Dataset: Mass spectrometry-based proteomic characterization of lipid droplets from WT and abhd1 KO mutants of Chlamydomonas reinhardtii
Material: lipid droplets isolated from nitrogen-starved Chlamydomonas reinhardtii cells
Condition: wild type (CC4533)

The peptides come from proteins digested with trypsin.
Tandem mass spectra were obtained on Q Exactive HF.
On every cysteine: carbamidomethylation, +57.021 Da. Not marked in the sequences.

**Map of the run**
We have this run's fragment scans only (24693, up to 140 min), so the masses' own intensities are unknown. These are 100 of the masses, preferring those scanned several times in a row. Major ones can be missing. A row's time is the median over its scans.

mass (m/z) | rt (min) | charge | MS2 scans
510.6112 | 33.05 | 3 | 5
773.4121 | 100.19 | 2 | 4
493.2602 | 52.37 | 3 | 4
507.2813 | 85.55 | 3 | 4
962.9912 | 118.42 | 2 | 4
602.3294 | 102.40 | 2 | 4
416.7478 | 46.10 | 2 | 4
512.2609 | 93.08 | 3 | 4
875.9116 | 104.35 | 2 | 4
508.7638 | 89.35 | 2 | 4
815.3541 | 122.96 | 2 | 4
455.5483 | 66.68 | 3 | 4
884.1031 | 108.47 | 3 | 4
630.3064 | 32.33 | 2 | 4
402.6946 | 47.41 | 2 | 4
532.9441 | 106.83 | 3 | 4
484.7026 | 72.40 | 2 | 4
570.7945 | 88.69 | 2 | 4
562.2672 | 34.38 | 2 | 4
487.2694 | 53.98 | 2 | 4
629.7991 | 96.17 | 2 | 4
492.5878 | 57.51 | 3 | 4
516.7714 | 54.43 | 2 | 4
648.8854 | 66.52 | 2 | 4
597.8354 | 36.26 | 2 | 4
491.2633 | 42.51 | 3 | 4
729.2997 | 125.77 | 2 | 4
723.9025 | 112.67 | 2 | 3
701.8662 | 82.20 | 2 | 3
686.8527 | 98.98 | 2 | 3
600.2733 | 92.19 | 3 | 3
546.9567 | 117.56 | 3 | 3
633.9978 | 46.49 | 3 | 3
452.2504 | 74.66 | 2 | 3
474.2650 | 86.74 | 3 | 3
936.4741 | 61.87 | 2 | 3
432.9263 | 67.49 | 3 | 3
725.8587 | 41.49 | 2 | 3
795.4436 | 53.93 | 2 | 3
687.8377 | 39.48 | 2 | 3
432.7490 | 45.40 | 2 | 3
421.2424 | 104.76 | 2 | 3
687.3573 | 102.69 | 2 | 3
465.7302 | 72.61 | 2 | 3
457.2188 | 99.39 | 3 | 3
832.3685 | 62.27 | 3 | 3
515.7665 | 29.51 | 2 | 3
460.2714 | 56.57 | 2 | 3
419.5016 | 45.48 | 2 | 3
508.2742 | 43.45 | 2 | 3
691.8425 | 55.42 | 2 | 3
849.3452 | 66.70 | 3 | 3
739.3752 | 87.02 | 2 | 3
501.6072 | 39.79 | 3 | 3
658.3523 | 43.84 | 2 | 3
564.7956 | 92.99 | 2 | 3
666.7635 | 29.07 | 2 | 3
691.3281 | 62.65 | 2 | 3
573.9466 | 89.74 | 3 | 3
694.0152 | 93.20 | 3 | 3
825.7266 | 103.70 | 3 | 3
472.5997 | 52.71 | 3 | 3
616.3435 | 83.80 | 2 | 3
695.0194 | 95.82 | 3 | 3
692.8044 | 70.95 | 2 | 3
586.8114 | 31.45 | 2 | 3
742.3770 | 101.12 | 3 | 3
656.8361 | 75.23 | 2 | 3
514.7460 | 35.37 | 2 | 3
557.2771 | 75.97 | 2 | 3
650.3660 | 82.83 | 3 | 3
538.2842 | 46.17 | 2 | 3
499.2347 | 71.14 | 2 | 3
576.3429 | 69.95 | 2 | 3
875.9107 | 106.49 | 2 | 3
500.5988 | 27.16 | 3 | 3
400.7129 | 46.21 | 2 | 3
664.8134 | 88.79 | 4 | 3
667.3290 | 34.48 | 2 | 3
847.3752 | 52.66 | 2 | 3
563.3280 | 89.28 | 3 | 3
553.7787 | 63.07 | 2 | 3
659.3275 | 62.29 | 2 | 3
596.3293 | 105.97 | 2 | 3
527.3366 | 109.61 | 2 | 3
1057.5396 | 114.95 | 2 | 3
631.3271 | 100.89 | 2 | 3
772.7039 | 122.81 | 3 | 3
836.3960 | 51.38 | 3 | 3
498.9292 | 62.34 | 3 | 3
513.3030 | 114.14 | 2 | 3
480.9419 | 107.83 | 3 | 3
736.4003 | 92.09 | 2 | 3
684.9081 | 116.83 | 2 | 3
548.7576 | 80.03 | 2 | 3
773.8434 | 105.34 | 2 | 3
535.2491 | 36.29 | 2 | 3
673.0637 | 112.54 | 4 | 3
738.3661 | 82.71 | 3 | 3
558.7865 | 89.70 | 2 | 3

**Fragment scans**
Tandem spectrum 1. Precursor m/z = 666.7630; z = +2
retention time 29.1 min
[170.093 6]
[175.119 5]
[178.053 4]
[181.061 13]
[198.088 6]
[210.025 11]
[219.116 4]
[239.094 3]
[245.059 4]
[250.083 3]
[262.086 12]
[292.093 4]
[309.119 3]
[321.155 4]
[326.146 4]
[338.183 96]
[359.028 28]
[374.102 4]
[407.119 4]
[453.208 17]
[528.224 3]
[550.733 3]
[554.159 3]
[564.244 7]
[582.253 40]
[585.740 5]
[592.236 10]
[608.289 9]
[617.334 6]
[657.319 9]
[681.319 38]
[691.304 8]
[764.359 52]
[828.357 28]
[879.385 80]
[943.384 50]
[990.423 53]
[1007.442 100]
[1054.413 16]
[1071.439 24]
Match: NM[+15.9949]QDM[+15.9949]VEDYR
Conf.: confident
Not ruled out: n/a
Identified fragments: 1007.442 (y8-CH4SO); 338.183 (y2); 879.385 (y7-CH4SO); 764.359 (y6-CH4SO); 943.384 (y7); 582.253 (y4); 681.319 (y5); 828.357 (y6); 1071.439 (y8); 453.208 (y3); 1054.413 (y8-NH3); 262.086 (b2); 564.244 (y4-H2O); 198.088 (b2-CH4SO); 175.119 (y1); 321.155 (y2-NH3); 245.059 (b2-NH3); 326.146 (b3-CH4SO)

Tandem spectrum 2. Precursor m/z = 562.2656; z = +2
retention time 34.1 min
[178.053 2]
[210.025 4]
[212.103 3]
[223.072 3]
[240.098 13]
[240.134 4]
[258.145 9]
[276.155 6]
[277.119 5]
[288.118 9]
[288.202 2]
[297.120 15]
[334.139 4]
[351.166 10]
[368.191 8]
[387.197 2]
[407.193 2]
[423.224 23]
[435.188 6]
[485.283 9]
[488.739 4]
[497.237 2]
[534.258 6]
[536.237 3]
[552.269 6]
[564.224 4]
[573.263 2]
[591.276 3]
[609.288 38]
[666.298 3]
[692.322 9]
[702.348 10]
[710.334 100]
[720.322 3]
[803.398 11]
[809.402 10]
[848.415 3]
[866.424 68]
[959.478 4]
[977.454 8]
Match: EQGVTGEFEK
Conf.: confident
Not ruled out: n/a
Identified fragments: 710.334 (y6); 866.424 (y8); 609.288 (y5); 423.224 (y3); 297.120 (b3-H2O); 240.098 (b2-H2O); 809.402 (y7); 692.322 (y6-H2O); 288.118 (int(TGE)); 258.145 (y2-H2O); 977.454 (y9-NH3); 276.155 (y2); 552.269 (y4); 435.188 (int(TGEF)); 534.258 (y4-H2O); 277.119 (int(EF)); 488.739 (y9-H2O++); 334.139 (int(GEF)); 848.415 (y8-H2O); 591.276 (y5-H2O); 497.237 (b5-H2O)

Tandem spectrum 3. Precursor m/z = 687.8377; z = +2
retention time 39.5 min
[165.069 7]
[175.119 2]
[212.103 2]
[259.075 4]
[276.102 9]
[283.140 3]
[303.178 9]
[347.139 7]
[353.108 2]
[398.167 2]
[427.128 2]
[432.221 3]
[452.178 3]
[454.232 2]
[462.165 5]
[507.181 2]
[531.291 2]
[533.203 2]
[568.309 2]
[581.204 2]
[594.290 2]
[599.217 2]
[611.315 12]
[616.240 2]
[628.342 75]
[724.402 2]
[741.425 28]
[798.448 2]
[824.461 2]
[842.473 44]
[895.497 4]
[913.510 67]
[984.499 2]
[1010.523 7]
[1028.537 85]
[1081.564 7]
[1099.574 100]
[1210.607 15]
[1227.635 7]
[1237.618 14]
Match: M[+15.9949]QADATLPVEQR
Conf.: confident
Not ruled out: n/a
Identified fragments: 1099.574 (y10); 1028.537 (y9); 628.342 (y5); 913.510 (y8); 842.473 (y7); 741.425 (y6); 1210.607 (y11-NH3); 611.315 (y5-NH3); 303.178 (y2); 276.102 (b2); 1227.635 (y11); 1081.564 (y10-H2O); 347.139 (b3); 1010.523 (y9-H2O); 462.165 (b4); 259.075 (b2-NH3); 895.497 (y8-H2O); 283.140 (b3-CH4SO); 432.221 (y3); 454.232 (int(PVEQ)); 212.103 (b2-CH4SO); 724.402 (y6-NH3); 616.240 (b6-H2O); 531.291 (y4); 175.119 (y1); 398.167 (b4-CH4SO); 824.461 (y7-H2O); 533.203 (b5)

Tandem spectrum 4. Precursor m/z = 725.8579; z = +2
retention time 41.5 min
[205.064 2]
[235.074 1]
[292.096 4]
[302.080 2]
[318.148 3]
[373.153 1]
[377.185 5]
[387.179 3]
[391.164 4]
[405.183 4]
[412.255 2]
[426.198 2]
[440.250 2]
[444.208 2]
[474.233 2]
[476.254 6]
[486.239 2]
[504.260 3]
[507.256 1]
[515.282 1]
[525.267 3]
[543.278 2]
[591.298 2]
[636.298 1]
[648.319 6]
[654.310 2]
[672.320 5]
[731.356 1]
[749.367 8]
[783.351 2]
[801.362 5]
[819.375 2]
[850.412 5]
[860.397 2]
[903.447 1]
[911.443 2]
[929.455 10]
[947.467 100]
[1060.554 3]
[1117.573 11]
Match: VSM[+15.9949]GLPTTGSVEEK
Conf.: confident
Not ruled out: n/a
Identified fragments: 1117.573 (y11); 749.367 (y7); 648.319 (y6); 850.412 (y8); 405.183 (int(SM[+15.9949]GL)); 391.164 (b4); 292.096 (int(SM[+15.9949]G)); 1060.554 (y10); 318.148 (int(M[+15.9949]GL)); 591.298 (y5); 543.278 (int(PTTGSV)); 440.250 (b5-CH4SO); 486.239 (b5-H2O); 474.233 (y9++); 205.064 (int(M[+15.9949]G)); 444.208 (int(PTTGS)); 731.356 (y7-H2O); 235.074 (int(SM[+15.9949])); 373.153 (b4-H2O)

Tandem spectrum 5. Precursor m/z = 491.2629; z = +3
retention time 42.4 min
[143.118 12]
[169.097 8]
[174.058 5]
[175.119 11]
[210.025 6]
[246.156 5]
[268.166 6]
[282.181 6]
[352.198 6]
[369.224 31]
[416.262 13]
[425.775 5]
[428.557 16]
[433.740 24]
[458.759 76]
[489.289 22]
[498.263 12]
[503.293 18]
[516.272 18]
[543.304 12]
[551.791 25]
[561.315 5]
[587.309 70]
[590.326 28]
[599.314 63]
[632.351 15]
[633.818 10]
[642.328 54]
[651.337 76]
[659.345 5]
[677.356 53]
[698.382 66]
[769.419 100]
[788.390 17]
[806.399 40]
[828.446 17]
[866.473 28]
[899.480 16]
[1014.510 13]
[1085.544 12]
Match: AVQAADAGRAW[+15.9949]LAR
Conf.: leaning
Not ruled out: n/a
Identified fragments: 458.759 (y8++); 651.337 (y12++); 587.309 (y11++); 642.328 (y12-H2O++); 551.791 (y10++); 516.272 (y9++); 828.446 (y7-NH3); 899.480 (y8-NH3); 632.351 (y5); 1014.510 (y9-NH3); 1085.544 (y10-NH3); 543.304 (y4-H2O); 143.118 (a2); 175.119 (y1); 352.198 (b4-H2O); 246.156 (y2); 561.315 (y4)

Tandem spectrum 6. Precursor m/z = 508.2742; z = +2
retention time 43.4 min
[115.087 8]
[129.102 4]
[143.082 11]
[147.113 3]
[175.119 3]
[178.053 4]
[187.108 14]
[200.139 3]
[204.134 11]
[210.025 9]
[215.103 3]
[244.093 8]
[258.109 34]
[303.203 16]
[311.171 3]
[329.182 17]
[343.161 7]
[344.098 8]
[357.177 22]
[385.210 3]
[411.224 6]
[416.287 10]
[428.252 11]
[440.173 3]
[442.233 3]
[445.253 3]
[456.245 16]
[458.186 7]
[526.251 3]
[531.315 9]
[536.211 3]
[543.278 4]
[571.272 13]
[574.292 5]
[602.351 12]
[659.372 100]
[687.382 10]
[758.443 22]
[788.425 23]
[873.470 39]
Match: AADVGADLVGK
Conf.: confident
Not ruled out: n/a
Identified fragments: 659.372 (y7); 873.470 (y9); 258.109 (b3); 758.443 (y8); 357.177 (b4); 329.182 (a4); 303.203 (y3); 187.108 (y2-NH3); 602.351 (y6); 143.082 (b2); 204.134 (y2); 416.287 (y4); 531.315 (y5); 244.093 (int(GAD)); 115.087 (a2); 343.161 (int(ADVG)); 129.102 (y1-H2O); 147.113 (y1); 215.103 (int(DV)); 385.210 (int(DLVG))

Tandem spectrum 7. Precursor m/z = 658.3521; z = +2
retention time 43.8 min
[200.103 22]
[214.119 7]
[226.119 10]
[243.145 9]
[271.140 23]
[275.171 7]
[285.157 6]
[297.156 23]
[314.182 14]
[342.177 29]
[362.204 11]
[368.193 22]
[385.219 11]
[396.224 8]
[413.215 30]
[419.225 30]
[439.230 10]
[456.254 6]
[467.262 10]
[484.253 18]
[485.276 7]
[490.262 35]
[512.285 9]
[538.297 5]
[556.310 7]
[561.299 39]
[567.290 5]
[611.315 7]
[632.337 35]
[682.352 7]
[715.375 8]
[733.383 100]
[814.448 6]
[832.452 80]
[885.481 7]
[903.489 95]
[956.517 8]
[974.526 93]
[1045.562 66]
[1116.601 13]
Match: GAAAAAAVTAAAGSAGK
Conf.: confident
Not ruled out: n/a
Identified fragments: 733.383 (y9); 903.489 (y11); 974.526 (y12); 832.452 (y10); 1045.562 (y13); 561.299 (y7); 490.262 (y6); 632.337 (y8); 419.225 (y5); 413.215 (b6); 342.177 (b5); 271.140 (b4); 200.103 (b3); 484.253 (b7); 314.182 (a5); 1116.601 (y14); 362.204 (y4); 385.219 (a6); 243.145 (a4); 956.517 (y12-H2O); 715.375 (y9-H2O); 885.481 (y11-H2O); 214.119 (int(AAA)); 275.171 (y3); 814.448 (y10-H2O); 285.157 (int(AAAA)); 456.254 (a7)

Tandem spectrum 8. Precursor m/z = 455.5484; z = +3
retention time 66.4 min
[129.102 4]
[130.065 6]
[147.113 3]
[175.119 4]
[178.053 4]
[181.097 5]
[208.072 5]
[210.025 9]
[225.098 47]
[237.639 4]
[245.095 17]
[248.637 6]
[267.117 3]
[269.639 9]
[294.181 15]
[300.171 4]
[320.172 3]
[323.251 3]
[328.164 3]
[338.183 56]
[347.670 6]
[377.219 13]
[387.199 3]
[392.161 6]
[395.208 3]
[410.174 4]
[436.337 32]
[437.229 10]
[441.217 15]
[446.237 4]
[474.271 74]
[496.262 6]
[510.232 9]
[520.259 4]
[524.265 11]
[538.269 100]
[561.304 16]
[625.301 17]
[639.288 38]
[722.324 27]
Match: SHIWDTSPM[+15.9949]FK
Conf.: confident
Not ruled out: n/a
Identified fragments: 538.269 (y4); 474.271 (y4-CH4SO); 338.183 (b3); 225.098 (b2); 639.288 (b5); 722.324 (b6-H2O); 625.301 (y5); 245.095 (int(PM[+15.9949])); 561.304 (y5-CH4SO); 294.181 (y2); 441.217 (y3); 377.219 (y3-CH4SO); 524.265 (b4); 437.229 (int(HIW)); 269.639 (y4++); 392.161 (int(PM[+15.9949]F)); 237.639 (y4-CH4SO++); 520.259 (y4-H2O); 129.102 (y1-H2O); 300.171 (int(IW)); 320.172 (b3-H2O); 147.113 (y1)

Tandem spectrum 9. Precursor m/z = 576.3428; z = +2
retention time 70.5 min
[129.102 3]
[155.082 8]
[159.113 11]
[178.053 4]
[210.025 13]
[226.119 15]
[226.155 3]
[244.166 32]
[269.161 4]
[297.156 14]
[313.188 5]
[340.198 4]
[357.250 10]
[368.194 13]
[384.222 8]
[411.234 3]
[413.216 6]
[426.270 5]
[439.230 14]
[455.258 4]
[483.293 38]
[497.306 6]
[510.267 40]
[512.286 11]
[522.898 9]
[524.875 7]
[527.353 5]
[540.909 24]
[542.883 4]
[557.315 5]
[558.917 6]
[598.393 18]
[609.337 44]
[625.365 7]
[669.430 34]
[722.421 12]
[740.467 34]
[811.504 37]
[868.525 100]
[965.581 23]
Match: SVPGAAAAAVLPK
Conf.: confident
Not ruled out: n/a
Identified fragments: 868.525 (y10); 483.293 (y11++); 811.504 (y9); 740.467 (y8); 669.430 (y7); 244.166 (y2); 965.581 (y11); 598.393 (y6); 226.119 (int(PGA)); 297.156 (int(PGAA)); 439.230 (int(PGAAAA)); 368.194 (int(PGAAA)); 159.113 (a2); 357.250 (y3); 155.082 (int(PG)); 313.188 (int(AAAV)); 527.353 (y5); 226.155 (y2-H2O); 129.102 (y1-H2O)

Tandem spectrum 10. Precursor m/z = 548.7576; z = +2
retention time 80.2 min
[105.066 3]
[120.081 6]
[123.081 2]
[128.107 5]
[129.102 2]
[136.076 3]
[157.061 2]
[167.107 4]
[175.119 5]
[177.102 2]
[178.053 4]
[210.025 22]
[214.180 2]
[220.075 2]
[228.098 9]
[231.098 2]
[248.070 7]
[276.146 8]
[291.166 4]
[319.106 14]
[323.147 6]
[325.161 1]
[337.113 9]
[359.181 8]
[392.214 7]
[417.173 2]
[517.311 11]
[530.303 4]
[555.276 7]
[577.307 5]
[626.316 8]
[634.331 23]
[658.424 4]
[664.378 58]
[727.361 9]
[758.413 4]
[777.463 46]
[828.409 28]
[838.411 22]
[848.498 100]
Match: EEGFGSLW[+15.9949]R
Conf.: tentative
Not ruled out: n/a
Identified fragments: 634.331 (y5); 838.411 (y7); 359.181 (y2-H2O); 120.081 (imm. F); 175.119 (y1); 577.307 (y4); 231.098 (a2)

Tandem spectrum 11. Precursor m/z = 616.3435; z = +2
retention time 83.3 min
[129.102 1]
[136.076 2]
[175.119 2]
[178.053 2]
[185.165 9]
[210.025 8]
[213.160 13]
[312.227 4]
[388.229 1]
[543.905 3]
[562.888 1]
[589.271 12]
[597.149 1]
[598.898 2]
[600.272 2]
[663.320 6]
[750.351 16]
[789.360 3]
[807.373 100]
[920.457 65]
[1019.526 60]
Match: LVVLGSGW[+31.9898]AAAR
Conf.: fairly confident
Not ruled out: n/a
Identified fragments: 807.373 (y8); 920.457 (y9); 1019.526 (y10); 750.351 (y7); 213.160 (b2); 589.271 (y5-NH3); 185.165 (a2); 663.320 (y6); 312.227 (b3); 789.360 (y8-H2O); 175.119 (y1); 388.229 (y4)

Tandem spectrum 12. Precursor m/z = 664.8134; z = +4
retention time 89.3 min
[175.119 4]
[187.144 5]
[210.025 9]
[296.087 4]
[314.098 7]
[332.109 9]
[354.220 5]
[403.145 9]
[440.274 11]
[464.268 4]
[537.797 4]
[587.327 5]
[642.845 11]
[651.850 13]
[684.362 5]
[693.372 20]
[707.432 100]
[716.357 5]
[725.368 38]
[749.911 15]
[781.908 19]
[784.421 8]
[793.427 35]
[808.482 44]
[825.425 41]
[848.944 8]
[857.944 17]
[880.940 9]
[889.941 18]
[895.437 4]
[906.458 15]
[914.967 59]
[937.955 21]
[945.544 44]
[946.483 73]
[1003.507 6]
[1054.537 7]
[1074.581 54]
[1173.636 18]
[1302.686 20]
Match: [+42.0106]-SSDAM[+15.9949]TINESLM[+15.9949]EVEHTPAVHKR
Conf.: confident
Not ruled out: n/a
Identified fragments: 707.432 (y6); 1074.581 (y9); 945.544 (y8); 808.482 (y7); 825.425 (y14++); 725.368 (y12++); 793.427 (y14-CH4SO++); 937.955 (y16-H2O++); 693.372 (y12-CH4SO++); 1302.686 (y11); 781.908 (y13++); 1173.636 (y10); 889.941 (y15++); 857.944 (y15-CH4SO++); 749.911 (y13-CH4SO++); 651.850 (y11++); 440.274 (y3); 642.845 (y11-H2O++); 332.109 (b3); 880.940 (y15-H2O++); 403.145 (b4); 314.098 (b3-H2O); 1003.507 (y17++); 587.327 (y10++); 716.357 (y12-H2O++); 354.220 (y6++); 464.268 (y8-H2O++); 175.119 (y1); 537.797 (y9++)

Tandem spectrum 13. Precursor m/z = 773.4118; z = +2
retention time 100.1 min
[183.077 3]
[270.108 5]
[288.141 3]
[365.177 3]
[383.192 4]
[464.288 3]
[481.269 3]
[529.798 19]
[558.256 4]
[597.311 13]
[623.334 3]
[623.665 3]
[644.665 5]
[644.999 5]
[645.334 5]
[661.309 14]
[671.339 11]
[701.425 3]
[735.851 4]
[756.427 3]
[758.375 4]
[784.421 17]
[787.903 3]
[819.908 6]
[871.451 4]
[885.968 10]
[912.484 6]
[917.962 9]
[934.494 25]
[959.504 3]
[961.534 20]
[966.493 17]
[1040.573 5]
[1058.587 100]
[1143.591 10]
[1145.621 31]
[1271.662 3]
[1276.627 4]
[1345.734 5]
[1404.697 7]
Match: [+42.0106]-SASLSPPYAELIQK
Conf.: tentative
Not ruled out: n/a
Identified fragments: 1058.587 (y9); 1145.621 (y10); 961.534 (y8); 529.798 (y9++); 671.339 (int(PPYAEL)); 270.108 (b3-H2O); 1040.573 (y9-H2O); 1345.734 (y12); 558.256 (int(PPYAE)); 383.192 (b4-H2O); 1271.662 (b12); 183.077 (b2-H2O); 701.425 (y6); 481.269 (y8++)

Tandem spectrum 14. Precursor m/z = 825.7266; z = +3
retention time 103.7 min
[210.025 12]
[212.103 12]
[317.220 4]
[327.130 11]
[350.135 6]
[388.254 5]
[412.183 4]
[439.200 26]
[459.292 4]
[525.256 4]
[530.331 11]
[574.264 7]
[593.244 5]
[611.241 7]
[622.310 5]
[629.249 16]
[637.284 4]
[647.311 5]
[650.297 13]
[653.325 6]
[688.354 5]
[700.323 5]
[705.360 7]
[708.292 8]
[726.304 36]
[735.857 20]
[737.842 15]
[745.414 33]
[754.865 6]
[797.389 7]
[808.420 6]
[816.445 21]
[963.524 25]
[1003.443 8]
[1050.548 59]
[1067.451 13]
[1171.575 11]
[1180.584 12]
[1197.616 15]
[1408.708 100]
Match: AGPGGDSSPPPM[+15.9949]PNFSFASQAAAVAK
Conf.: fairly confident
Not ruled out: n/a
Identified fragments: 1408.708 (y14); 1050.548 (y11); 726.304 (b9); 745.414 (y8); 439.200 (int(PPPM[+15.9949])); 963.524 (y10); 816.445 (y9); 629.249 (b8); 1197.616 (y12); 1067.451 (b12); 650.297 (int(PPPM[+15.9949]PN)); 1180.584 (y12-NH3); 212.103 (int(PN)); 327.130 (int(PGGD)); 530.331 (y6); 708.292 (b9-H2O); 1003.443 (b12-CH4SO); 611.241 (b8-H2O); 388.254 (y4); 459.292 (y5); 317.220 (y3)

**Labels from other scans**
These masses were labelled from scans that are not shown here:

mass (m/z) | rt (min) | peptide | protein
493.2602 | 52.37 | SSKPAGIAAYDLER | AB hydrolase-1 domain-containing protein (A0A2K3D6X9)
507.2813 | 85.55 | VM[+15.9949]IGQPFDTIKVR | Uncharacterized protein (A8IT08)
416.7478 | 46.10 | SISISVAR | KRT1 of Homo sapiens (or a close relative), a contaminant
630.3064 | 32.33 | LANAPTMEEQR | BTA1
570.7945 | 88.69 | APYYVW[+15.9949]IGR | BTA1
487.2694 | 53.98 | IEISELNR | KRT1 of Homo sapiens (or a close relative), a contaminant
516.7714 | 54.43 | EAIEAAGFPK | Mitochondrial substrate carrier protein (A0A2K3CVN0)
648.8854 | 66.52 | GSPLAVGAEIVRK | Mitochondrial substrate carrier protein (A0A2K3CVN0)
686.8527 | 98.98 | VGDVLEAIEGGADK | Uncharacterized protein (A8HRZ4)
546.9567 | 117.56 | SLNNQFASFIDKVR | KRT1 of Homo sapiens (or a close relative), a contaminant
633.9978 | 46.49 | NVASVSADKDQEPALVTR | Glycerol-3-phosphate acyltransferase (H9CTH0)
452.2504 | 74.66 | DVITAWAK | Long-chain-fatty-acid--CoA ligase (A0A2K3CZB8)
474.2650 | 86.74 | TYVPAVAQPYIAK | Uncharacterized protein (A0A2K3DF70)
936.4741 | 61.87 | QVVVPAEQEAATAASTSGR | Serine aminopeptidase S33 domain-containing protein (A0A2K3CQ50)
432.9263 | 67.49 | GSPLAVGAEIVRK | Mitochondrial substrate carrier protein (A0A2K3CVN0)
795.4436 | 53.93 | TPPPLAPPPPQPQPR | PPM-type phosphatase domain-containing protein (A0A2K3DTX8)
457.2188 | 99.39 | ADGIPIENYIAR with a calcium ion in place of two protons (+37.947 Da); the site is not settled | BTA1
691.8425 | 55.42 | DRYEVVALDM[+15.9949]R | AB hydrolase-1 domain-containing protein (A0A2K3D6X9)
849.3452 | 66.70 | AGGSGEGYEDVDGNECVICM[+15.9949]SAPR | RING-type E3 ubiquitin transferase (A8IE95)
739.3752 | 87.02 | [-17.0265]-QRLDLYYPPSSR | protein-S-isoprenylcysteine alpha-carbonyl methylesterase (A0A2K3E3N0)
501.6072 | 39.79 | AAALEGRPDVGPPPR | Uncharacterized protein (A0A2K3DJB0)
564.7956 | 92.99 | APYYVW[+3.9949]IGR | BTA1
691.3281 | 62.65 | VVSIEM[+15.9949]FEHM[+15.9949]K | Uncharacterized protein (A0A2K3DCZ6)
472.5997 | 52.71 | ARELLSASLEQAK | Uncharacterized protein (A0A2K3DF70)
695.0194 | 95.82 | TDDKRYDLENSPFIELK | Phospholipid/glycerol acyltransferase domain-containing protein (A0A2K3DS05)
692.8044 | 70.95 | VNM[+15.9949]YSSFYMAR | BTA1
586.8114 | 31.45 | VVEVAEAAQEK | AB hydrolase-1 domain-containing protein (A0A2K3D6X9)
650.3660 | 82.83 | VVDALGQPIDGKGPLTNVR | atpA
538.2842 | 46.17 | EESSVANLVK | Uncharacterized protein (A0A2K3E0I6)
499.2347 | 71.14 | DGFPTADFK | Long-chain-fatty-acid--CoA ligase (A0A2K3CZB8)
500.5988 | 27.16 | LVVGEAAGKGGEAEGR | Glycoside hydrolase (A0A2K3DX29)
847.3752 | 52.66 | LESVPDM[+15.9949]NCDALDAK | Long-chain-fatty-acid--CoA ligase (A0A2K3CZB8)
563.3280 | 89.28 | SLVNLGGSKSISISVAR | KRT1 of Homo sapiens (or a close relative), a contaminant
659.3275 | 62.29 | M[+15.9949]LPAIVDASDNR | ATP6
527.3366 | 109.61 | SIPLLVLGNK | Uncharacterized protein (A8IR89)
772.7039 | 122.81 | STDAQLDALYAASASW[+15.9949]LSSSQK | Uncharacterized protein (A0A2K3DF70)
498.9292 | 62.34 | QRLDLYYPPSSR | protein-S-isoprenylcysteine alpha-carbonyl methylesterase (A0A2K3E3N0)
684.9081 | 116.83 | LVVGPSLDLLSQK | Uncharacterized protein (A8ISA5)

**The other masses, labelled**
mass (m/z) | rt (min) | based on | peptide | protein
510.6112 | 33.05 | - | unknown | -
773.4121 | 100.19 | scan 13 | [+42.0106]-SASLSPPYAELIQK (only a guess) | BTA1, if the peptide is right
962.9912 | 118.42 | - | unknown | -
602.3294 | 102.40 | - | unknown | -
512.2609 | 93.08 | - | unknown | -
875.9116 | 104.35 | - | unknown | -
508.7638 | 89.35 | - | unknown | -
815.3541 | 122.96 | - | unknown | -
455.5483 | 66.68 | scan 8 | SHIWDTSPM[+15.9949]FK | Uncharacterized protein (A8ISA5)
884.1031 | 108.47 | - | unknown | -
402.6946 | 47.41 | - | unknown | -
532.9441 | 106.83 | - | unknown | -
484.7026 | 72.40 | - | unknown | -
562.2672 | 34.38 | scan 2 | EQGVTGEFEK | Long-chain-fatty-acid--CoA ligase (A0A2K3CZB8)
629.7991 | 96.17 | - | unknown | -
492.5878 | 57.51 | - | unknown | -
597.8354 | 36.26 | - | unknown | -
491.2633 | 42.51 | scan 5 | AVQAADAGRAW[+15.9949]LAR (uncertain) | Uncharacterized protein (A0A2K3DNW4), if the peptide is right
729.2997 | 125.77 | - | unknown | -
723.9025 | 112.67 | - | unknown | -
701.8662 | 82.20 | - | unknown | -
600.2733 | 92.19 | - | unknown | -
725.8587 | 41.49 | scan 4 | VSM[+15.9949]GLPTTGSVEEK | CR057 protein (Q84X74)
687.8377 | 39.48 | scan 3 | M[+15.9949]QADATLPVEQR | Mitochondrial substrate carrier protein (A0A2K3CVN0)
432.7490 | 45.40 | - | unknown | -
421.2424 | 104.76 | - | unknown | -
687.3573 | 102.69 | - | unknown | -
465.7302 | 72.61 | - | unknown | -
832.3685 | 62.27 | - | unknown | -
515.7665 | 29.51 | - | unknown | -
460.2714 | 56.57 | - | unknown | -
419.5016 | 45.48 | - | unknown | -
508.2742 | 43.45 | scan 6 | AADVGADLVGK | H(+)-exporting diphosphatase (A8J0B0)
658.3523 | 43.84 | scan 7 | GAAAAAAVTAAAGSAGK | AB hydrolase-1 domain-containing protein (A0A2K3D6X9)
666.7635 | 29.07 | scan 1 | NM[+15.9949]QDM[+15.9949]VEDYR | KRT1 of Homo sapiens (or a close relative), a contaminant
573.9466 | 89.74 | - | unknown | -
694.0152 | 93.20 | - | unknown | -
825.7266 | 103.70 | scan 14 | AGPGGDSSPPPM[+15.9949]PNFSFASQAAAVAK | Uncharacterized protein (A8ICB0)
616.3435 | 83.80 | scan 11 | LVVLGSGW[+31.9898]AAAR | NADH:ubiquinone reductase (non-electrogenic) (A0A2K3CWA6)
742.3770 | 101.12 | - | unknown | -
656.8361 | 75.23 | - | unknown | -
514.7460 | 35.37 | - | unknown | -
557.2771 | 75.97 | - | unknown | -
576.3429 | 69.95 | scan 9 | SVPGAAAAAVLPK | Seipin (A0A2K3CQH2)
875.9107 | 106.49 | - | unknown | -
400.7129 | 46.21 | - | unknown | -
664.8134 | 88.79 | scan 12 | [+42.0106]-SSDAM[+15.9949]TINESLM[+15.9949]EVEHTPAVHKR | Uncharacterized protein (A8IT08)
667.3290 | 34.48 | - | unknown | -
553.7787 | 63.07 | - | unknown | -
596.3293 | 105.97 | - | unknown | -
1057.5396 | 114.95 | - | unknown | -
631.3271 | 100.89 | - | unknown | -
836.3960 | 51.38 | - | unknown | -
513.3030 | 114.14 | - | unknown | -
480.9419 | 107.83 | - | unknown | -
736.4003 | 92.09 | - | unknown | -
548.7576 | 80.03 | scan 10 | EEGFGSLW[+15.9949]R (only a guess) | ABT, if the peptide is right
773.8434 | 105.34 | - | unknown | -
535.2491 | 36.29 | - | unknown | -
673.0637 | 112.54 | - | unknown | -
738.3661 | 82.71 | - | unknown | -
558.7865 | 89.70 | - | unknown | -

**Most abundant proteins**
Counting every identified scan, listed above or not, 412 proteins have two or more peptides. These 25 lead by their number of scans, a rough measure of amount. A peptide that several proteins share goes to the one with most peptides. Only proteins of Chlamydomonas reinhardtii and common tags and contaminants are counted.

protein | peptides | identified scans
Uncharacterized protein (CHLRE_09g405500v5, A0A2K3DF70) | 52 | 341
Betaine lipid synthase (BTA1, Q6DN05) | 66 | 321
Glycoside hydrolase (CHLRE_03g171050v5, A0A2K3DX29) | 46 | 155
Keratin, type II cytoskeletal 1 (KRT1, P04264, Homo sapiens), a common contaminant | 52 | 142
AB hydrolase-1 domain-containing protein (CHLRE_12g540550v5, A0A2K3D6X9) | 37 | 140
Uncharacterized protein (CHLRE_09g398700v5, A0A2K3DCZ6) | 35 | 121
Long-chain-fatty-acid--CoA ligase (CHLRE_13g566650v5, A0A2K3CZB8) | 43 | 112
ADP,ATP carrier protein (ABT, P27080) | 28 | 97
Phospholipid/glycerol acyltransferase domain-containing protein (CHLRE_05g248150v5, A0A2K3DS05) | 30 | 93
Keratin, type I cytoskeletal 10 (KRT10, P13645, Homo sapiens), a common contaminant | 34 | 89
Uncharacterized protein (CHLRE_16g685400v5, A8ISA5) | 37 | 87
Keratin, type I cytoskeletal 9 (KRT9, P35527, Homo sapiens), a common contaminant | 31 | 85
Chlorophyll a-b binding protein of LHCII type I, chloroplastic (cabII-1, P14273) | 23 | 76
Mitochondrial substrate carrier protein (CHLRE_16g672650v5, A0A2K3CVN0) | 25 | 68
Uncharacterized protein (CHLRE_05g241950v5, A8I528) | 21 | 65
Trypsin (P00761, Sus scrofa), a common contaminant | 13 | 65
Keratin, type II cytoskeletal 2 epidermal (KRT2, P35908, Homo sapiens), a common contaminant | 32 | 62
Uncharacterized protein (CHLRE_06g278102v5, A0A2K3DNW4) | 9 | 58
Uncharacterized protein (CHLRE_04g223300v5, A8IT08) | 23 | 55
Glycerol-3-phosphate acyltransferase (CHLRE_06g273250v5, H9CTH0) | 24 | 51
CR057 protein (CHLRE_03g172300v5, Q84X74) | 18 | 50
protein-S-isoprenylcysteine alpha-carbonyl methylesterase (CHLRE_02g119050v5, A0A2K3E3N0) | 20 | 49
3-beta hydroxysteroid dehydrogenase/isomerase domain-containing protein (CHLRE_12g518650v5, A8J664) | 21 | 48
SAM domain-containing protein (CHLRE_10g419950v5, A0A2K3D937) | 20 | 44
Mitochondrial proton/calcium exchanger protein (CHLRE_15g639150v5, A0A2K3CWS2) | 27 | 43

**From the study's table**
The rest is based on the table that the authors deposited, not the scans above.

# Proteins of lipid droplets isolated from nitrogen-starved Chlamydomonas reinhardtii

Lipid droplets store triacylglycerol, which the green alga Chlamydomonas reinhardtii accumulates heavily when deprived of nitrogen. Wild-type cells of strain CC4533 were starved of nitrogen, and their lipid droplets were floated on sucrose gradients and washed with detergent, high salt and urea to strip loosely bound proteins before label-free proteomics.

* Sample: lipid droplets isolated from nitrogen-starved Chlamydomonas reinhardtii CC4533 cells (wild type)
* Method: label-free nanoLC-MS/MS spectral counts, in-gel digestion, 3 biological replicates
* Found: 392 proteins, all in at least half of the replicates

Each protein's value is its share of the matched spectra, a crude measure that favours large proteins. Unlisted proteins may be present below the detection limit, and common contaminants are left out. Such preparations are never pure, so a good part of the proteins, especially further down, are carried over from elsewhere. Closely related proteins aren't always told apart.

CHLRE_09g405500v5 (Uncharacterized protein): 56000 ppm; Cre07.g324200.t1.2: 35000 ppm; CHLRE_03g171050v5 (Glycoside hydrolase): 30000 ppm; CHLRE_12g540550v5 (AB hydrolase-1 domain-containing protein): 25000 ppm; CHLRE_09g398700v5 (Uncharacterized protein): 21000 ppm; ABT (ADP,ATP carrier protein): 16000 ppm; CHLRE_16g672650v5 (Mitochondrial substrate carrier protein): 16000 ppm; CHLRE_05g248150v5 (Phospholipid/glycerol acyltransferase domain-containing protein): 16000 ppm; CHLRE_16g685400v5 (Uncharacterized protein): 15000 ppm; CHLRE_13g566650v5 (Long-chain-fatty-acid--CoA ligase): 15000 ppm; CHLRE_05g241950v5 (Uncharacterized protein): 15000 ppm; CHLRE_12g518650v5 (3-beta hydroxysteroid dehydrogenase/isomerase domain-containing protein): 10000 ppm; CHLRE_03g172300v5 (CR057 protein): 9600 ppm; CHLRE_02g081050v5 (Flagellar associated protein): 9300 ppm; CHLRE_06g273250v5 (Glycerol-3-phosphate acyltransferase): 9100 ppm; CHLRE_02g095147v5 (Alpha-1,3/1,6-mannosyltransferase ALG2): 8900 ppm; Cre04.g222750.t1.1: 8300 ppm; CHLRE_06g278102v5 (Uncharacterized protein): 8300 ppm; CHLRE_01g011100v5 (Terpene cyclase/mutase family member): 8200 ppm; CHLRE_01g013700v5 (Uncharacterized protein): 8000 ppm; CHLRE_06g285250v5 (Chlorophyll a-b binding protein, chloroplastic): 7800 ppm; Cre02.g116750.t1.1: 7800 ppm; CHLRE_03g196900v5 (Uncharacterized protein): 7300 ppm; CHLRE_06g269300v5 (DUF1365-domain-containing protein): 6800 ppm; CHLRE_15g639150v5 (Mitochondrial proton/calcium exchanger protein): 6700 ppm; CHLRE_10g419950v5 (SAM domain-containing protein): 6700 ppm.
YPTC1 (GTP-binding protein YPTC1): 6600 ppm; CHLRE_17g707300v5 (Phospholipid/glycerol acyltransferase domain-containing protein): 6400 ppm; CHLRE_09g394436v5 (H(+)-exporting diphosphatase): 6000 ppm; NP_958375.1_18 (photosystem I P700 chlorophyll a apoprotein A1): 5800 ppm; CHLRE_04g212300v5 (PPM-type phosphatase domain-containing protein): 5800 ppm; NP_958420.1_63 (photosystem II protein D2): 5700 ppm; Cre04.g232104.t1.1: 5700 ppm; CHLRE_12g509750v5 (Uncharacterized protein): 5600 ppm; CHLRE_17g702750v5 (3-dehydrosphinganine reductase): 5500 ppm; CHLRE_11g477950v5 (ADP-ribosylglycohydrolase): 5500 ppm; Cre15.g638500.t1.2: 5500 ppm; NP_958388.1_31 (photosystem II 47 kDa protein): 5200 ppm; CHLRE_06g263450v5 (Elongation factor Tu, chloroplastic): 5200 ppm; CHLRE_09g390763v5 (Uncharacterized protein): 4900 ppm; YPTC5 (GTP-binding protein YPTC5): 4800 ppm; CHLRE_16g691552v5 (NADH:ubiquinone reductase (non-electrogenic)): 4800 ppm; CHLRE_02g092250v5 (peptidylprolyl isomerase): 4700 ppm; CHLRE_02g119050v5 (protein-S-isoprenylcysteine alpha-carbonyl methylesterase): 4700 ppm; ATP2 (ATP synthase subunit beta, mitochondrial): 4600 ppm; CHLRE_17g718600v5 (Serine aminopeptidase S33 domain-containing protein): 4600 ppm; CHLRE_10g460350v5 (Phospholipid/glycerol acyltransferase domain-containing protein): 4500 ppm; CHLRE_09g388750v5 (SAC domain-containing protein): 4500 ppm; NP_958422.1_65 (photosystem II 44 kDa protein): 4400 ppm; CHLRE_12g523850v5 (mitochondrial processing peptidase): 4300 ppm; CHLRE_01g025350v5 (YdbS-like PH domain-containing protein): 4200 ppm; CHLRE_08g358526v5 (ADP,ATP carrier protein): 4200 ppm.
PSAF (Photosystem I reaction center subunit III, chloroplastic): 4200 ppm; CHLRE_03g200100v5 (UBX domain-containing protein): 4200 ppm; PORA (Protochlorophyllide reductase, chloroplastic): 4100 ppm; CHLRE_12g516550v5 (Glycosyltransferase subfamily 4-like N-terminal domain-containing protein): 4100 ppm; CHLRE_03g157700v5 (Uncharacterized protein): 3900 ppm; CHLRE_13g603000v5 (PDEase domain-containing protein): 3700 ppm; CHLRE_09g401886v5 (Cytochrome c peroxidase, mitochondrial): 3600 ppm; Lhcb4 (Chlorophyll a-b binding protein CP29): 3600 ppm; CHLRE_03g173900v5 (RING-type E3 ubiquitin transferase): 3600 ppm; CHLRE_06g278188v5 (NADH dehydrogenase [ubiquinone] 1 beta subcomplex subunit 7): 3500 ppm; CHLRE_17g734644v5 (Squalene monooxygenase): 3500 ppm; CHLRE_01g048950v5 (Uridine 5'-monophosphate synthase): 3500 ppm; CHLRE_01g047550v5 (Uncharacterized protein): 3400 ppm; CHLRE_01g042750v5 (Aconitate hydratase, mitochondrial): 3400 ppm; CHLRE_02g097800v5 (ABC transporter, multidrug resistance associated protein): 3400 ppm; CHLRE_07g324750v5 (Uncharacterized protein): 3300 ppm; Cre01.g049500.t1.2: 3200 ppm; Cre16.g691850.t1.2: 3200 ppm; CHLRE_16g665364v5 (Gliding motility related CaM kinase): 3200 ppm; CHLRE_01g054500v5 (NAD(P) transhydrogenase, mitochondrial): 3200 ppm; CHLRE_12g517400v5 (Uncharacterized protein): 3200 ppm; NP_958404.1_47 (photosystem I P700 chlorophyll a apoprotein A2): 3200 ppm; CHLRE_09g402775v5 (SPX domain-containing protein): 3200 ppm; CHLRE_08g375350v5 (Uncharacterized protein): 3100 ppm; CHLRE_02g073600v5 (Uncharacterized protein): 3100 ppm; CHLRE_08g363100v5 (Chitin-binding type-2 domain-containing protein): 3100 ppm.
CHLRE_06g278119v5 (AB hydrolase-1 domain-containing protein): 3100 ppm; CHLRE_06g308950v5 (Reticulon-like protein): 3000 ppm; YPTC6 (Ras-related protein YPTC6): 3000 ppm; CHLRE_06g278185v5 (UDP-glucose 6-dehydrogenase): 3000 ppm; Cre09.g395950.t1.2: 2900 ppm; CHLRE_12g485150v5 (Glyceraldehyde-3-phosphate dehydrogenase): 2900 ppm; CHLRE_12g532200v5 (AB hydrolase-1 domain-containing protein): 2900 ppm; CHLRE_03g182050v5 (Long-chain-fatty-acid--CoA ligase): 2900 ppm; CHLRE_16g690431v5 (FAD-binding domain-containing protein): 2800 ppm; CHLRE_01g007051v5 (Uncharacterized protein): 2800 ppm; CHLRE_05g242858v5 (Uncharacterized protein): 2700 ppm; CHLRE_10g456000v5 (NAD(P)H dehydrogenase (quinone)): 2700 ppm; Cre01.g066917.t1.1: 2600 ppm; CHLRE_12g540500v5 (Peroxisomal biogenesis factor 11): 2600 ppm; CHLRE_16g689087v5 (Reticulon-like protein): 2600 ppm; CHLRE_15g637761v5 (ABC transporter domain-containing protein): 2600 ppm; CHLRE_12g508500v5 (Peptidase M20 dimerisation domain-containing protein): 2500 ppm; CHLRE_02g115900v5 (Uncharacterized protein): 2500 ppm; NP_958406.1_49 (ATP synthase CF1 alpha subunit): 2500 ppm; CHLRE_01g018450v5 (DUF1214 domain-containing protein): 2500 ppm; TUBB1 (Tubulin beta-1/beta-2 chain): 2500 ppm; CHLRE_12g505400v5 (1-alkyl-2-acetylglycerophosphocholine esterase): 2500 ppm; Cre01.g051900.t1.2: 2400 ppm; Cre16.g687900.t1.2: 2400 ppm; PSAG (Photosystem I reaction center subunit V, chloroplastic): 2400 ppm; Cre06.g278213.t1.1: 2400 ppm.
CHLRE_02g115800v5 (Uncharacterized protein): 2400 ppm; Cre01.g018800.t1.2: 2400 ppm; CHLRE_02g145800v5 (Malate dehydrogenase): 2400 ppm; Cre10.g459200.t1.2: 2400 ppm; CHLRE_03g171350v5 (Translocon Sec61/SecY plug domain-containing protein): 2400 ppm; CHLRE_02g079800v5 (Uncharacterized protein): 2300 ppm; CHLREDRAFT_190403 (Mitochondrial cardiolipin hydrolase): 2300 ppm; CHLRE_06g263250v5 (Uncharacterized protein): 2300 ppm; CHLRE_06g278750v5 (Uncharacterized protein): 2300 ppm; CHLRE_02g107550v5 (Uncharacterized protein): 2200 ppm; NP_958377.1_20 (photosystem II protein D1): 2200 ppm; CHLRE_15g641250v5 (EF-hand domain-containing protein): 2200 ppm; CHLRE_18g750047v5 (Uncharacterized protein): 2200 ppm; CHLRE_05g233850v5 (DUF676 domain-containing protein): 2200 ppm; CHLRE_12g555150v5 (Putative NADH:ubiquinone oxidoreductase 17.8 kDa subunit): 2100 ppm; CHLRE_16g657350v5 (Uncharacterized protein): 2100 ppm; CHLRE_07g338050v5 (Uncharacterized protein): 2100 ppm; CHLRE_06g263300v5 (Peroxisomal biogenesis factor 11): 2100 ppm; CHLRE_08g378050v5 (Mitochondrial NADH:ubiquinone oxidoreductase 16 kDa subunit): 2000 ppm; CHLRE_01g045550v5 (Sugar phosphate transporter domain-containing protein): 2000 ppm; CHLRE_04g223300v5 (Uncharacterized protein): 2000 ppm; CHLRE_17g738050v5 (Uncharacterized protein): 2000 ppm; CHLRE_10g439850v5 (Transmembrane 9 superfamily member): 2000 ppm; CHLRE_17g707900v5 (Uncharacterized protein): 2000 ppm; CHLRE_06g297400v5 (Enoyl reductase (ER) domain-containing protein): 2000 ppm; CHLRE_09g392867v5 (Uncharacterized protein): 1900 ppm.
CHLRE_12g557252v5 (ELMO domain-containing protein): 1900 ppm; CHLRE_17g708250v5 (Uncharacterized protein): 1900 ppm; CHLRE_03g172500v5 (Ubiquinol oxidase): 1800 ppm; CHLRE_03g204650v5 (Mitochondrial NADH:ubiquinone oxidoreductase 13 kDa subunit): 1800 ppm; Cre06.g272650.t1.2: 1800 ppm; CHLRE_17g723850v5 (Seipin): 1800 ppm; CHLRE_01g020350v5 (Uncharacterized protein): 1800 ppm; CHLRE_07g349350v5 (Uncharacterized protein): 1800 ppm; CHLRE_02g114600v5 (Peroxiredoxin): 1800 ppm; NP_958410.1_53 (ATP synthase CF0 B subunit): 1800 ppm; CHLRE_11g467668v5 (NADH dehydrogenase [ubiquinone] 1 beta subcomplex subunit 9): 1700 ppm; Cre06.g257500.t1.2: 1700 ppm; CHLRE_13g567600v5 (Uncharacterized protein): 1600 ppm; CHLRE_03g180750v5 (5-methyltetrahydropteroyltriglutamate--homocysteine S-methyltransferase): 1600 ppm; PSBR (Photosystem II protein PSBR, chloroplastic): 1600 ppm; CHLRE_12g541352v5 (Partial AB-hydrolase lipase domain-containing protein): 1600 ppm; CHLRE_07g343700v5 (dihydrolipoyllysine-residue succinyltransferase): 1500 ppm; CHLRE_10g424450v5 (Uncharacterized protein): 1500 ppm; Cre06.g283050.t1.2: 1500 ppm; CHLRE_09g416150v5 (Mitochondrial NADH:ubiquinone oxidoreductase 19 kDa subunit): 1500 ppm; CHLRE_01g044800v5 (formate C-acetyltransferase): 1500 ppm; CHLRE_01g002500v5 (Uncharacterized protein): 1500 ppm; CHLRE_01g018600v5 (BAP29/BAP31 transmembrane domain-containing protein): 1500 ppm; CHLRE_01g000900v5 (Uncharacterized protein): 1500 ppm; CHLRE_05g234700v5 (Pyruvate kinase): 1500 ppm; CHLRE_02g074150v5 (histidine kinase): 1500 ppm.
CHLRE_16g664600v5 (NADH dehydrogenase [ubiquinone] 1 alpha subcomplex subunit 13): 1400 ppm; CHLRE_07g318450v5 (Protein transport protein Sec61 subunit beta): 1400 ppm; CHLRE_02g113100v5 (Mitochondrial pyruvate carrier): 1400 ppm; CHLRE_06g260350v5 (J domain-containing protein): 1400 ppm; CHLRE_01g005050v5 (Golgi apparatus protein 1): 1400 ppm; CHLRE_05g233305v5 (Uncharacterized protein): 1400 ppm; CHLRE_11g481250v5 (AB hydrolase-1 domain-containing protein): 1400 ppm; CHLRE_17g705000v5 (Uncharacterized protein): 1400 ppm; CHLRE_13g568400v5 (AAA+ ATPase domain-containing protein): 1300 ppm; CHLRE_12g535950v5 (Uncharacterized protein): 1300 ppm; CHLRE_09g393650v5 (Protein kinase domain-containing protein): 1300 ppm; Cre12.g548400.t1.2: 1300 ppm; CHLRE_12g512000v5 (Golgi apparatus protein 1): 1300 ppm; NP_958396.1_39 (photosystem II protein V): 1300 ppm; NP_958414.1_57 (ATP synthase CF1 beta subunit): 1300 ppm; CHLRE_06g278162v5 (Pherophorin-C3 protein): 1300 ppm; Cre10.g452900.t1.2: 1300 ppm; CHLRE_11g480650v5 (Uncharacterized protein): 1300 ppm; Cre10.g425900.t1.2: 1300 ppm; CHLRE_16g680454v5 (Uncharacterized protein): 1300 ppm; CHLRE_01g007850v5 (Uncharacterized protein): 1200 ppm; NP_958358.1_1 (cytochrome f): 1200 ppm; CHLRE_10g444800v5 (Uncharacterized protein): 1200 ppm; CHLRE_11g467640v5 (Uncharacterized protein): 1200 ppm; CHLRE_17g722750v5 (Uncharacterized protein): 1200 ppm; psaD (Photosystem I reaction center subunit II, chloroplastic): 1200 ppm.
CHLRE_01g017050v5 (Uncharacterized protein): 1200 ppm; CHLRE_11g467535v5 (Uncharacterized protein): 1200 ppm; CHLRE_02g093650v5 (Uncharacterized protein): 1200 ppm; CHLRE_15g635850v5 (F-ATPase gamma subunit): 1200 ppm; CHLRE_17g715300v5 (Polycystin cation channel PKD1/PKD2 domain-containing protein): 1200 ppm; CHLRE_16g691327v5 (Uncharacterized protein): 1200 ppm; CHLRE_12g489200v5 (AB hydrolase-1 domain-containing protein): 1200 ppm; CHLRE_06g262700v5 (Cytochrome b-c1 complex subunit 7): 1100 ppm; CHLRE_13g569850v5 (Ammonium transporter): 1100 ppm; CHLRE_01g010400v5 (Uncharacterized protein): 1100 ppm; CHLRE_14g617826v5 (Mitochondrial NADH:ubiquinone oxidoreductase 23 kDa subunit): 1100 ppm; CHLRE_02g100200v5 (Mitochondrial NADH:ubiquinone oxidoreductase 19 kDa subunit): 1100 ppm; PSAH (Photosystem I reaction center subunit VI, chloroplastic): 1100 ppm; Cre10.g452050.t1.2: 1100 ppm; CHLRE_12g550450v5 (Uncharacterized protein): 1100 ppm; CHLRE_02g142687v5 (ADP-ribosylation factor): 1100 ppm; CHLRE_18g749397v5 (Uncharacterized protein): 1100 ppm; CHLRE_17g713200v5 (Uncharacterized protein): 1100 ppm; CHLRE_07g333900v5 (Putative NADH:ubiquinone oxidoreductase 12.5 kDa subunit): 1000 ppm; CHLRE_12g534600v5 (Uncharacterized protein): 1000 ppm; CHLRE_07g340350v5 (Uncharacterized protein): 1000 ppm; CHLRE_03g177500v5 (HVA22-like protein): 1000 ppm; CHLRE_08g358950v5 (MICOS complex subunit MIC60): 1000 ppm; CHLRE_17g745097v5 (FAS1 domain-containing protein): 1000 ppm; CHLRE_17g705900v5 (Uncharacterized protein): 1000 ppm; CHLRE_03g146527v5 (glutamate-5-semialdehyde dehydrogenase): 1000 ppm.
CHLRE_10g423300v5 (Peptidase S9 prolyl oligopeptidase catalytic domain-containing protein): 1000 ppm; CHLRE_08g378900v5 (NADH-ubiquinone oxidoreductase chain 3): 1000 ppm; CHLRE_06g283150v5 (Peroxisome biogenesis 22-like): 1000 ppm; CHLRE_08g372100v5 (Uncharacterized protein): 1000 ppm; CHLRE_13g581600v5 (Uncharacterized protein): 1000 ppm; CHLRE_17g703800v5 (Urea active transporter): 1000 ppm; CHLRE_16g663200v5 (cGMP-dependent protein kinase): 1000 ppm; CHLRE_03g165900v5 (Phosphoglycerate mutase-like protein): 1000 ppm; PHOT (Phototropin): 1000 ppm; CHLRE_03g144967v5 (AAA+ ATPase domain-containing protein): 920 ppm; CHLRE_11g468950v5 (Complex III subunit 9): 910 ppm; CHLRE_16g673505v5 (Uncharacterized protein): 910 ppm; CHLRE_01g019850v5 (AAA+ ATPase domain-containing protein): 910 ppm; Cre02.g076900.t1.1: 910 ppm; CHLRE_17g721300v5 (Uncharacterized protein): 910 ppm; CHLRE_03g145507v5 (Uncharacterized protein): 910 ppm; CHLRE_09g405850v5 (NADH dehydrogenase subunit 7): 910 ppm; GAPA (Glyceraldehyde-3-phosphate dehydrogenase A, chloroplastic): 910 ppm; RBCS1/RBCS2 (Ribulose bisphosphate carboxylase small subunit, chloroplastic 1): 910 ppm; CHLRE_16g659350v5 (Uncharacterized protein): 910 ppm; CHLRE_01g039350v5 (NADPH--hemoprotein reductase): 910 ppm; CHLRE_12g508750v5 (Chlorophyll a-b binding protein, chloroplastic): 910 ppm; CHLRE_01g045100v5 (Uncharacterized protein): 910 ppm; CHLRE_02g113200v5 (Glutamine synthetase): 910 ppm; CHLRE_01g042550v5 (ER membrane protein complex subunit 1): 900 ppm; CHLRE_07g330100v5 (dolichyl-diphosphooligosaccharide--protein glycotransferase): 900 ppm.
CHLRE_10g420000v5 (Uncharacterized protein): 900 ppm; CHLRE_07g325756v5 (Uncharacterized protein): 900 ppm; CHLRE_06g267200v5 (NADH:ubiquinone oxidoreductase 20,9 kD-like subunit): 820 ppm; CHLRE_12g492650v5 (FAS1 domain-containing protein): 810 ppm; CHLRE_07g344950v5 (Chlorophyll a-b binding protein, chloroplastic): 810 ppm; CHLRE_09g395350v5 (Uncharacterized protein): 810 ppm; CHLRE_09g402300v5 (Uncharacterized protein): 810 ppm; CHLRE_12g492600v5 (FAS1 domain-containing protein): 810 ppm; CHLRE_02g094250v5 (Mitochondrial carrier protein): 810 ppm; CHLRE_06g295400v5 (Mitochondrial carrier protein): 810 ppm; CHLRE_07g325728v5 (VOC domain-containing protein): 810 ppm; CHLRE_03g175200v5 (Bacterial surface antigen (D15) domain-containing protein): 810 ppm; Cre16.g673650.t1.1: 810 ppm; CHLRE_12g532100v5 (Uncharacterized protein): 810 ppm; CHLRE_08g368450v5 (Ribophorin II): 810 ppm; CHLRE_11g468300v5 (Uncharacterized protein): 810 ppm; CHLRE_02g088000v5 (Prohibitin): 810 ppm; CHLRE_17g696850v5 (HVA22-like protein): 810 ppm; NP_958362.1_5 (elongation factor Tu): 810 ppm; NP_958365.1_8 (cytochrome b6): 810 ppm; CHLRE_16g685700v5 (Uncharacterized protein): 810 ppm; ATPD (ATP synthase delta chain, chloroplastic): 810 ppm; CHLRE_16g689423v5 (EamA domain-containing protein): 800 ppm; CHLRE_05g232752v5 (Uncharacterized protein): 710 ppm; CHLRE_06g267700v5 (Peptidase S49 domain-containing protein): 710 ppm; CHLRE_06g293850v5 (Uncharacterized protein): 710 ppm.
PSAK (Photosystem I reaction center subunit psaK, chloroplastic): 710 ppm; CHLRE_13g571700v5 (Calcium-dependent protein kinase): 710 ppm; CHLRE_09g390319v5 (SEC7 domain-containing protein): 710 ppm; NP_958423.1_66 (photosystem I subunit VII): 710 ppm; CHLRE_07g340200v5 (Uncharacterized protein): 710 ppm; CHLRE_12g559350v5 (Oxidoreductase): 710 ppm; CHLRE_09g390604v5 (Uncharacterized protein): 710 ppm; CHLRE_03g176400v5 (Protein kinase domain-containing protein): 710 ppm; CHLRE_01g020305v5 (Uncharacterized protein): 710 ppm; CHLRE_17g701500v5 (DnaJ-like protein): 710 ppm; CHLRE_02g074650v5 (ACB domain-containing protein): 710 ppm; CHLRE_09g394850v5 (LrgB-like protein): 710 ppm; Cre03.g156900.t1.2: 710 ppm; TUBA1 (Tubulin alpha-1 chain): 710 ppm; CHLRE_17g719000v5 (RNA helicase): 710 ppm; CYC1 (Cytochrome c): 710 ppm; CHLRE_05g242350v5 (P-type Ca(2+) transporter): 700 ppm; CHLRE_12g507400v5 (Long-chain-fatty-acid--CoA ligase): 700 ppm; CHLRE_03g149650v5 (carotenoid 9,10-dioxygenase): 700 ppm; CHLRE_02g142950v5 (Uncharacterized protein): 700 ppm; CHLRE_16g655600v5 (VASt domain-containing protein): 700 ppm; CHLRE_15g635067v5 (PBP domain-containing protein): 700 ppm; CHLRE_04g231614v5 (Disease resistance R13L4/SHOC-2-like LRR domain-containing protein): 700 ppm; CHLRE_06g298650v5 (RNA helicase): 700 ppm; CHLRE_06g278172v5 (R-SNARE protein, VAMP71-family): 700 ppm; Cre04.g229300.t1.1: 700 ppm.
PSBP (Oxygen-evolving enhancer protein 2, chloroplastic): 700 ppm; CHLRE_12g516200v5 (Elongation factor Tu, chloroplastic): 700 ppm; CHLRE_06g259600v5 (Uncharacterized protein): 700 ppm; CHLRE_17g696350v5 (Uncharacterized protein): 700 ppm; CHLRE_16g668350v5 (Uncharacterized protein): 610 ppm; CHLRE_14g614100v5 (Dolichyl-diphosphooligosaccharide--protein glycosyltransferase 48 kDa subunit): 610 ppm; Cre09.g415850.t1.2: 610 ppm; CHLRE_12g500500v5 (Methyltransferase): 610 ppm; CHLRE_02g108400v5 (Dolichyl-diphosphooligosaccharide--protein glycosyltransferase subunit DAD1): 610 ppm; CHLRE_02g077550v5 (Pherophorin domain-containing protein): 610 ppm; CHLRE_03g206450v5 (Uncharacterized protein): 610 ppm; CHLRE_17g734300v5 (AIG1-type G domain-containing protein): 600 ppm; CHLRE_06g260200v5 (Uncharacterized protein): 600 ppm; CHLRE_03g177900v5 (Metaxin): 600 ppm; CHLRE_06g254400v5 (fumarate hydratase): 600 ppm; CHLRE_01g024350v5 (Transmembrane 9 superfamily member): 600 ppm; CHLRE_12g525150v5 (Uncharacterized protein): 600 ppm; Cre05.g248400.t1.2: 600 ppm; CHLRE_13g584850v5 (Uncharacterized protein): 600 ppm; CHLRE_02g117050v5 (Protein kinase domain-containing protein): 600 ppm; CHLRE_16g675958v5 (Transmembrane 9 superfamily member): 600 ppm; CHLRE_04g214700v5 (PNPLA domain-containing protein): 600 ppm; CHLRE_06g262400v5 (Patatin): 600 ppm; CHLRE_11g467575v5 (Clp R domain-containing protein): 600 ppm; CHLRE_15g640650v5 (Uncharacterized protein): 600 ppm; CHLRE_12g524600v5 (AB hydrolase-1 domain-containing protein): 600 ppm.
CHLRE_09g390282v5 (Uncharacterized protein): 600 ppm; CHLRE_05g232002v5 (Acyl-coenzyme A oxidase): 600 ppm; Cre06.g252550.t1.1: 510 ppm; CHLRE_12g519350v5 (Prohibitin): 510 ppm; CHLRE_03g164700v5 (Uncharacterized protein): 510 ppm; CHLRE_03g186150v5 (Optic atrophy 3 protein): 510 ppm; CHLRE_12g485800v5 (AAA+ ATPase domain-containing protein): 510 ppm; CHLRE_06g308900v5 (Bacterial surface antigen (D15) domain-containing protein): 510 ppm; CHLRE_02g104350v5 (Thioredoxin domain-containing protein): 510 ppm; CHLRE_06g290100v5 (Syntaxin 6): 510 ppm; CHLRE_03g167101v5 (Uncharacterized protein): 510 ppm; CHLRE_09g401145v5 (Endonuclease/exonuclease/phosphatase domain-containing protein): 510 ppm; CHLRE_06g260700v5 (Adenine/guanine permease AZG1): 510 ppm; Cre03.g194850.t1.2: 510 ppm; CHLRE_10g434450v5 (Putative NADH:ubiquinone oxidoreductase 39 kDa subunit): 510 ppm; CHLRE_13g582800v5 (ATP-grasp domain-containing protein): 510 ppm; CHLRE_10g448350v5 (Uncharacterized protein): 510 ppm; Cre12.g539000.t1.2: 500 ppm; CHLRE_03g174300v5 (Uncharacterized protein): 500 ppm; CHLRE_08g375200v5 (EF-hand domain-containing protein): 500 ppm; CHLRE_06g300100v5 (N-acetylglucosaminylphosphatidylinositol deacetylase): 500 ppm; CHLRE_12g527050v5 (CRAL-TRIO domain-containing protein): 500 ppm; CHLRE_13g591951v5 (Uncharacterized protein): 500 ppm; CHLRE_03g149100v5 (Citrate synthase): 500 ppm; CHLRE_06g296500v5 (Uncharacterized protein): 500 ppm; CHLRE_16g675850v5 (Acyl-CoA dehydrogenase): 500 ppm.
CHLRE_17g725200v5 (MDR-like ABC transporter): 500 ppm; CHLRE_13g590400v5 (Fibronectin type-III domain-containing protein): 500 ppm; CHLRE_03g164600v5 (Plasma membrane ATPase): 500 ppm; CHLRE_03g159254v5 (Ammonium transporter): 500 ppm; CHLRE_09g405550v5 (Mitochondrial import inner membrane translocase subunit Tim21): 410 ppm; CHLRE_12g515150v5 (MICOS complex subunit MIC10): 410 ppm; CHLRE_08g358552v5 (Uncharacterized protein): 410 ppm; CHLRE_03g182900v5 (Uncharacterized protein): 410 ppm; CHLRE_10g433950v5 (Cyanobacterial aminoacyl-tRNA synthetase CAAD domain-containing protein): 410 ppm; CHLRE_01g001950v5 (Uncharacterized protein): 400 ppm; CHLRE_01g010700v5 (t-SNARE coiled-coil homology domain-containing protein): 400 ppm; CHLRE_07g313250v5 (ABC transporter domain-containing protein): 400 ppm; CHLRE_03g205750v5 (C-CAP/cofactor C-like domain-containing protein): 400 ppm; CHLRE_09g414250v5 (Alpha-1,3-glucosyltransferase): 400 ppm; CHLRE_01g036850v5 (Proline dehydrogenase): 400 ppm; CHLRE_16g669950v5 (UDP-N-acetylglucosamine transferase subunit ALG14): 400 ppm; CHLRE_09g400400v5 (ER membrane protein complex subunit 3): 400 ppm; CHLRE_09g386735v5 (Acetyltransferase component of pyruvate dehydrogenase complex): 400 ppm; CHLRE_10g453350v5 (RING-type domain-containing protein): 400 ppm; CHLRE_14g618400v5 (ABC transporter domain-containing protein): 400 ppm; CHLRE_09g392430v5 (Uncharacterized protein): 400 ppm; CHLRE_10g431950v5 (Protein kinase domain-containing protein): 400 ppm; CHLRE_10g456050v5 (NAD(P)H dehydrogenase (quinone)): 400 ppm; CHLRE_06g251650v5 (SPX domain-containing protein): 400 ppm; CHLRE_02g075400v5 (Uncharacterized protein): 400 ppm; CHLRE_07g327400v5 (NADH:ubiquinone oxidoreductase 30kDa subunit domain-containing protein): 400 ppm.
CHLRE_16g690879v5 (Band 7 domain-containing protein): 400 ppm; CHLRE_03g206750v5 (Uncharacterized protein): 400 ppm; CHLRE_10g428650v5 (Uncharacterized protein): 400 ppm; CHLRE_14g610750v5 (Protein DETOXIFICATION): 400 ppm; CHLRE_02g119100v5 (protein-S-isoprenylcysteine alpha-carbonyl methylesterase): 400 ppm; CHLRE_12g495250v5 (Uncharacterized protein): 300 ppm; CHLRE_17g715350v5 (Arf-GAP domain-containing protein): 300 ppm; CHLRE_13g607550v5 (Uncharacterized protein): 300 ppm; CHLRE_01g001100v5 (Uncharacterized protein): 300 ppm; CHLRE_13g579850v5 (Endoplasmic reticulum-Golgi intermediate compartment protein 3): 300 ppm; CHLRE_10g433400v5 (Mitochondrial pyruvate carrier): 300 ppm; CHLRE_12g530550v5 (DAGKc domain-containing protein): 300 ppm; CHLRE_16g664700v5 (SURF1-like protein): 300 ppm; CHLRE_03g194350v5 (Proton pump-interactor 1): 300 ppm; CHLRE_17g733950v5 (Endonuclease/exonuclease/phosphatase domain-containing protein): 300 ppm; CHLRE_16g696000v5 (Uncharacterized protein): 300 ppm; CHLRE_14g613950v5 (ABC transporter domain-containing protein): 300 ppm; Cre12.g561550.t1.2: 300 ppm; CHLRE_17g699650v5 (ditrans,polycis-polyprenyl diphosphate synthase [(2E,6E)-farnesyldiphosphate specific]): 300 ppm; CHLRE_09g388850v5 (Calcium-transporting ATPase): 300 ppm; CHLRE_10g454025v5 (Peroxisomal membrane protein PEX14): 300 ppm; CHLRE_12g507750v5 (Protein kinase domain-containing protein): 300 ppm; CHLRE_16g666334v5 (galactinol--sucrose galactosyltransferase): 300 ppm; CHLRE_17g744447v5 (P-type ATPase A domain-containing protein): 300 ppm; CHLRE_07g340850v5 (Uncharacterized protein): 300 ppm; CHLRE_14g615600v5 (DUF676 domain-containing protein): 300 ppm.
CHLRE_17g745697v5 (Protein ENHANCED DISEASE RESISTANCE 2 C-terminal domain-containing protein): 300 ppm; CHLRE_26g756747v5 (Uncharacterized protein): 300 ppm.

Lipid-metabolism enzymes rank high: an AB hydrolase-1 domain protein (the lysolipid lipase ABHD1), several phospholipid/glycerol acyltransferases, glycerol-3-phosphate acyltransferase, a long-chain fatty acid–CoA ligase and a glycoside hydrolase. Photosystem, light-harvesting and mitochondrial carrier and ATP synthase proteins are also present, probably from thylakoid and mitochondrial membranes that stay attached to droplets during isolation, so their presence does not prove residence on the droplet surface. The three replicates came from only two independent droplet isolations, so they are not fully independent.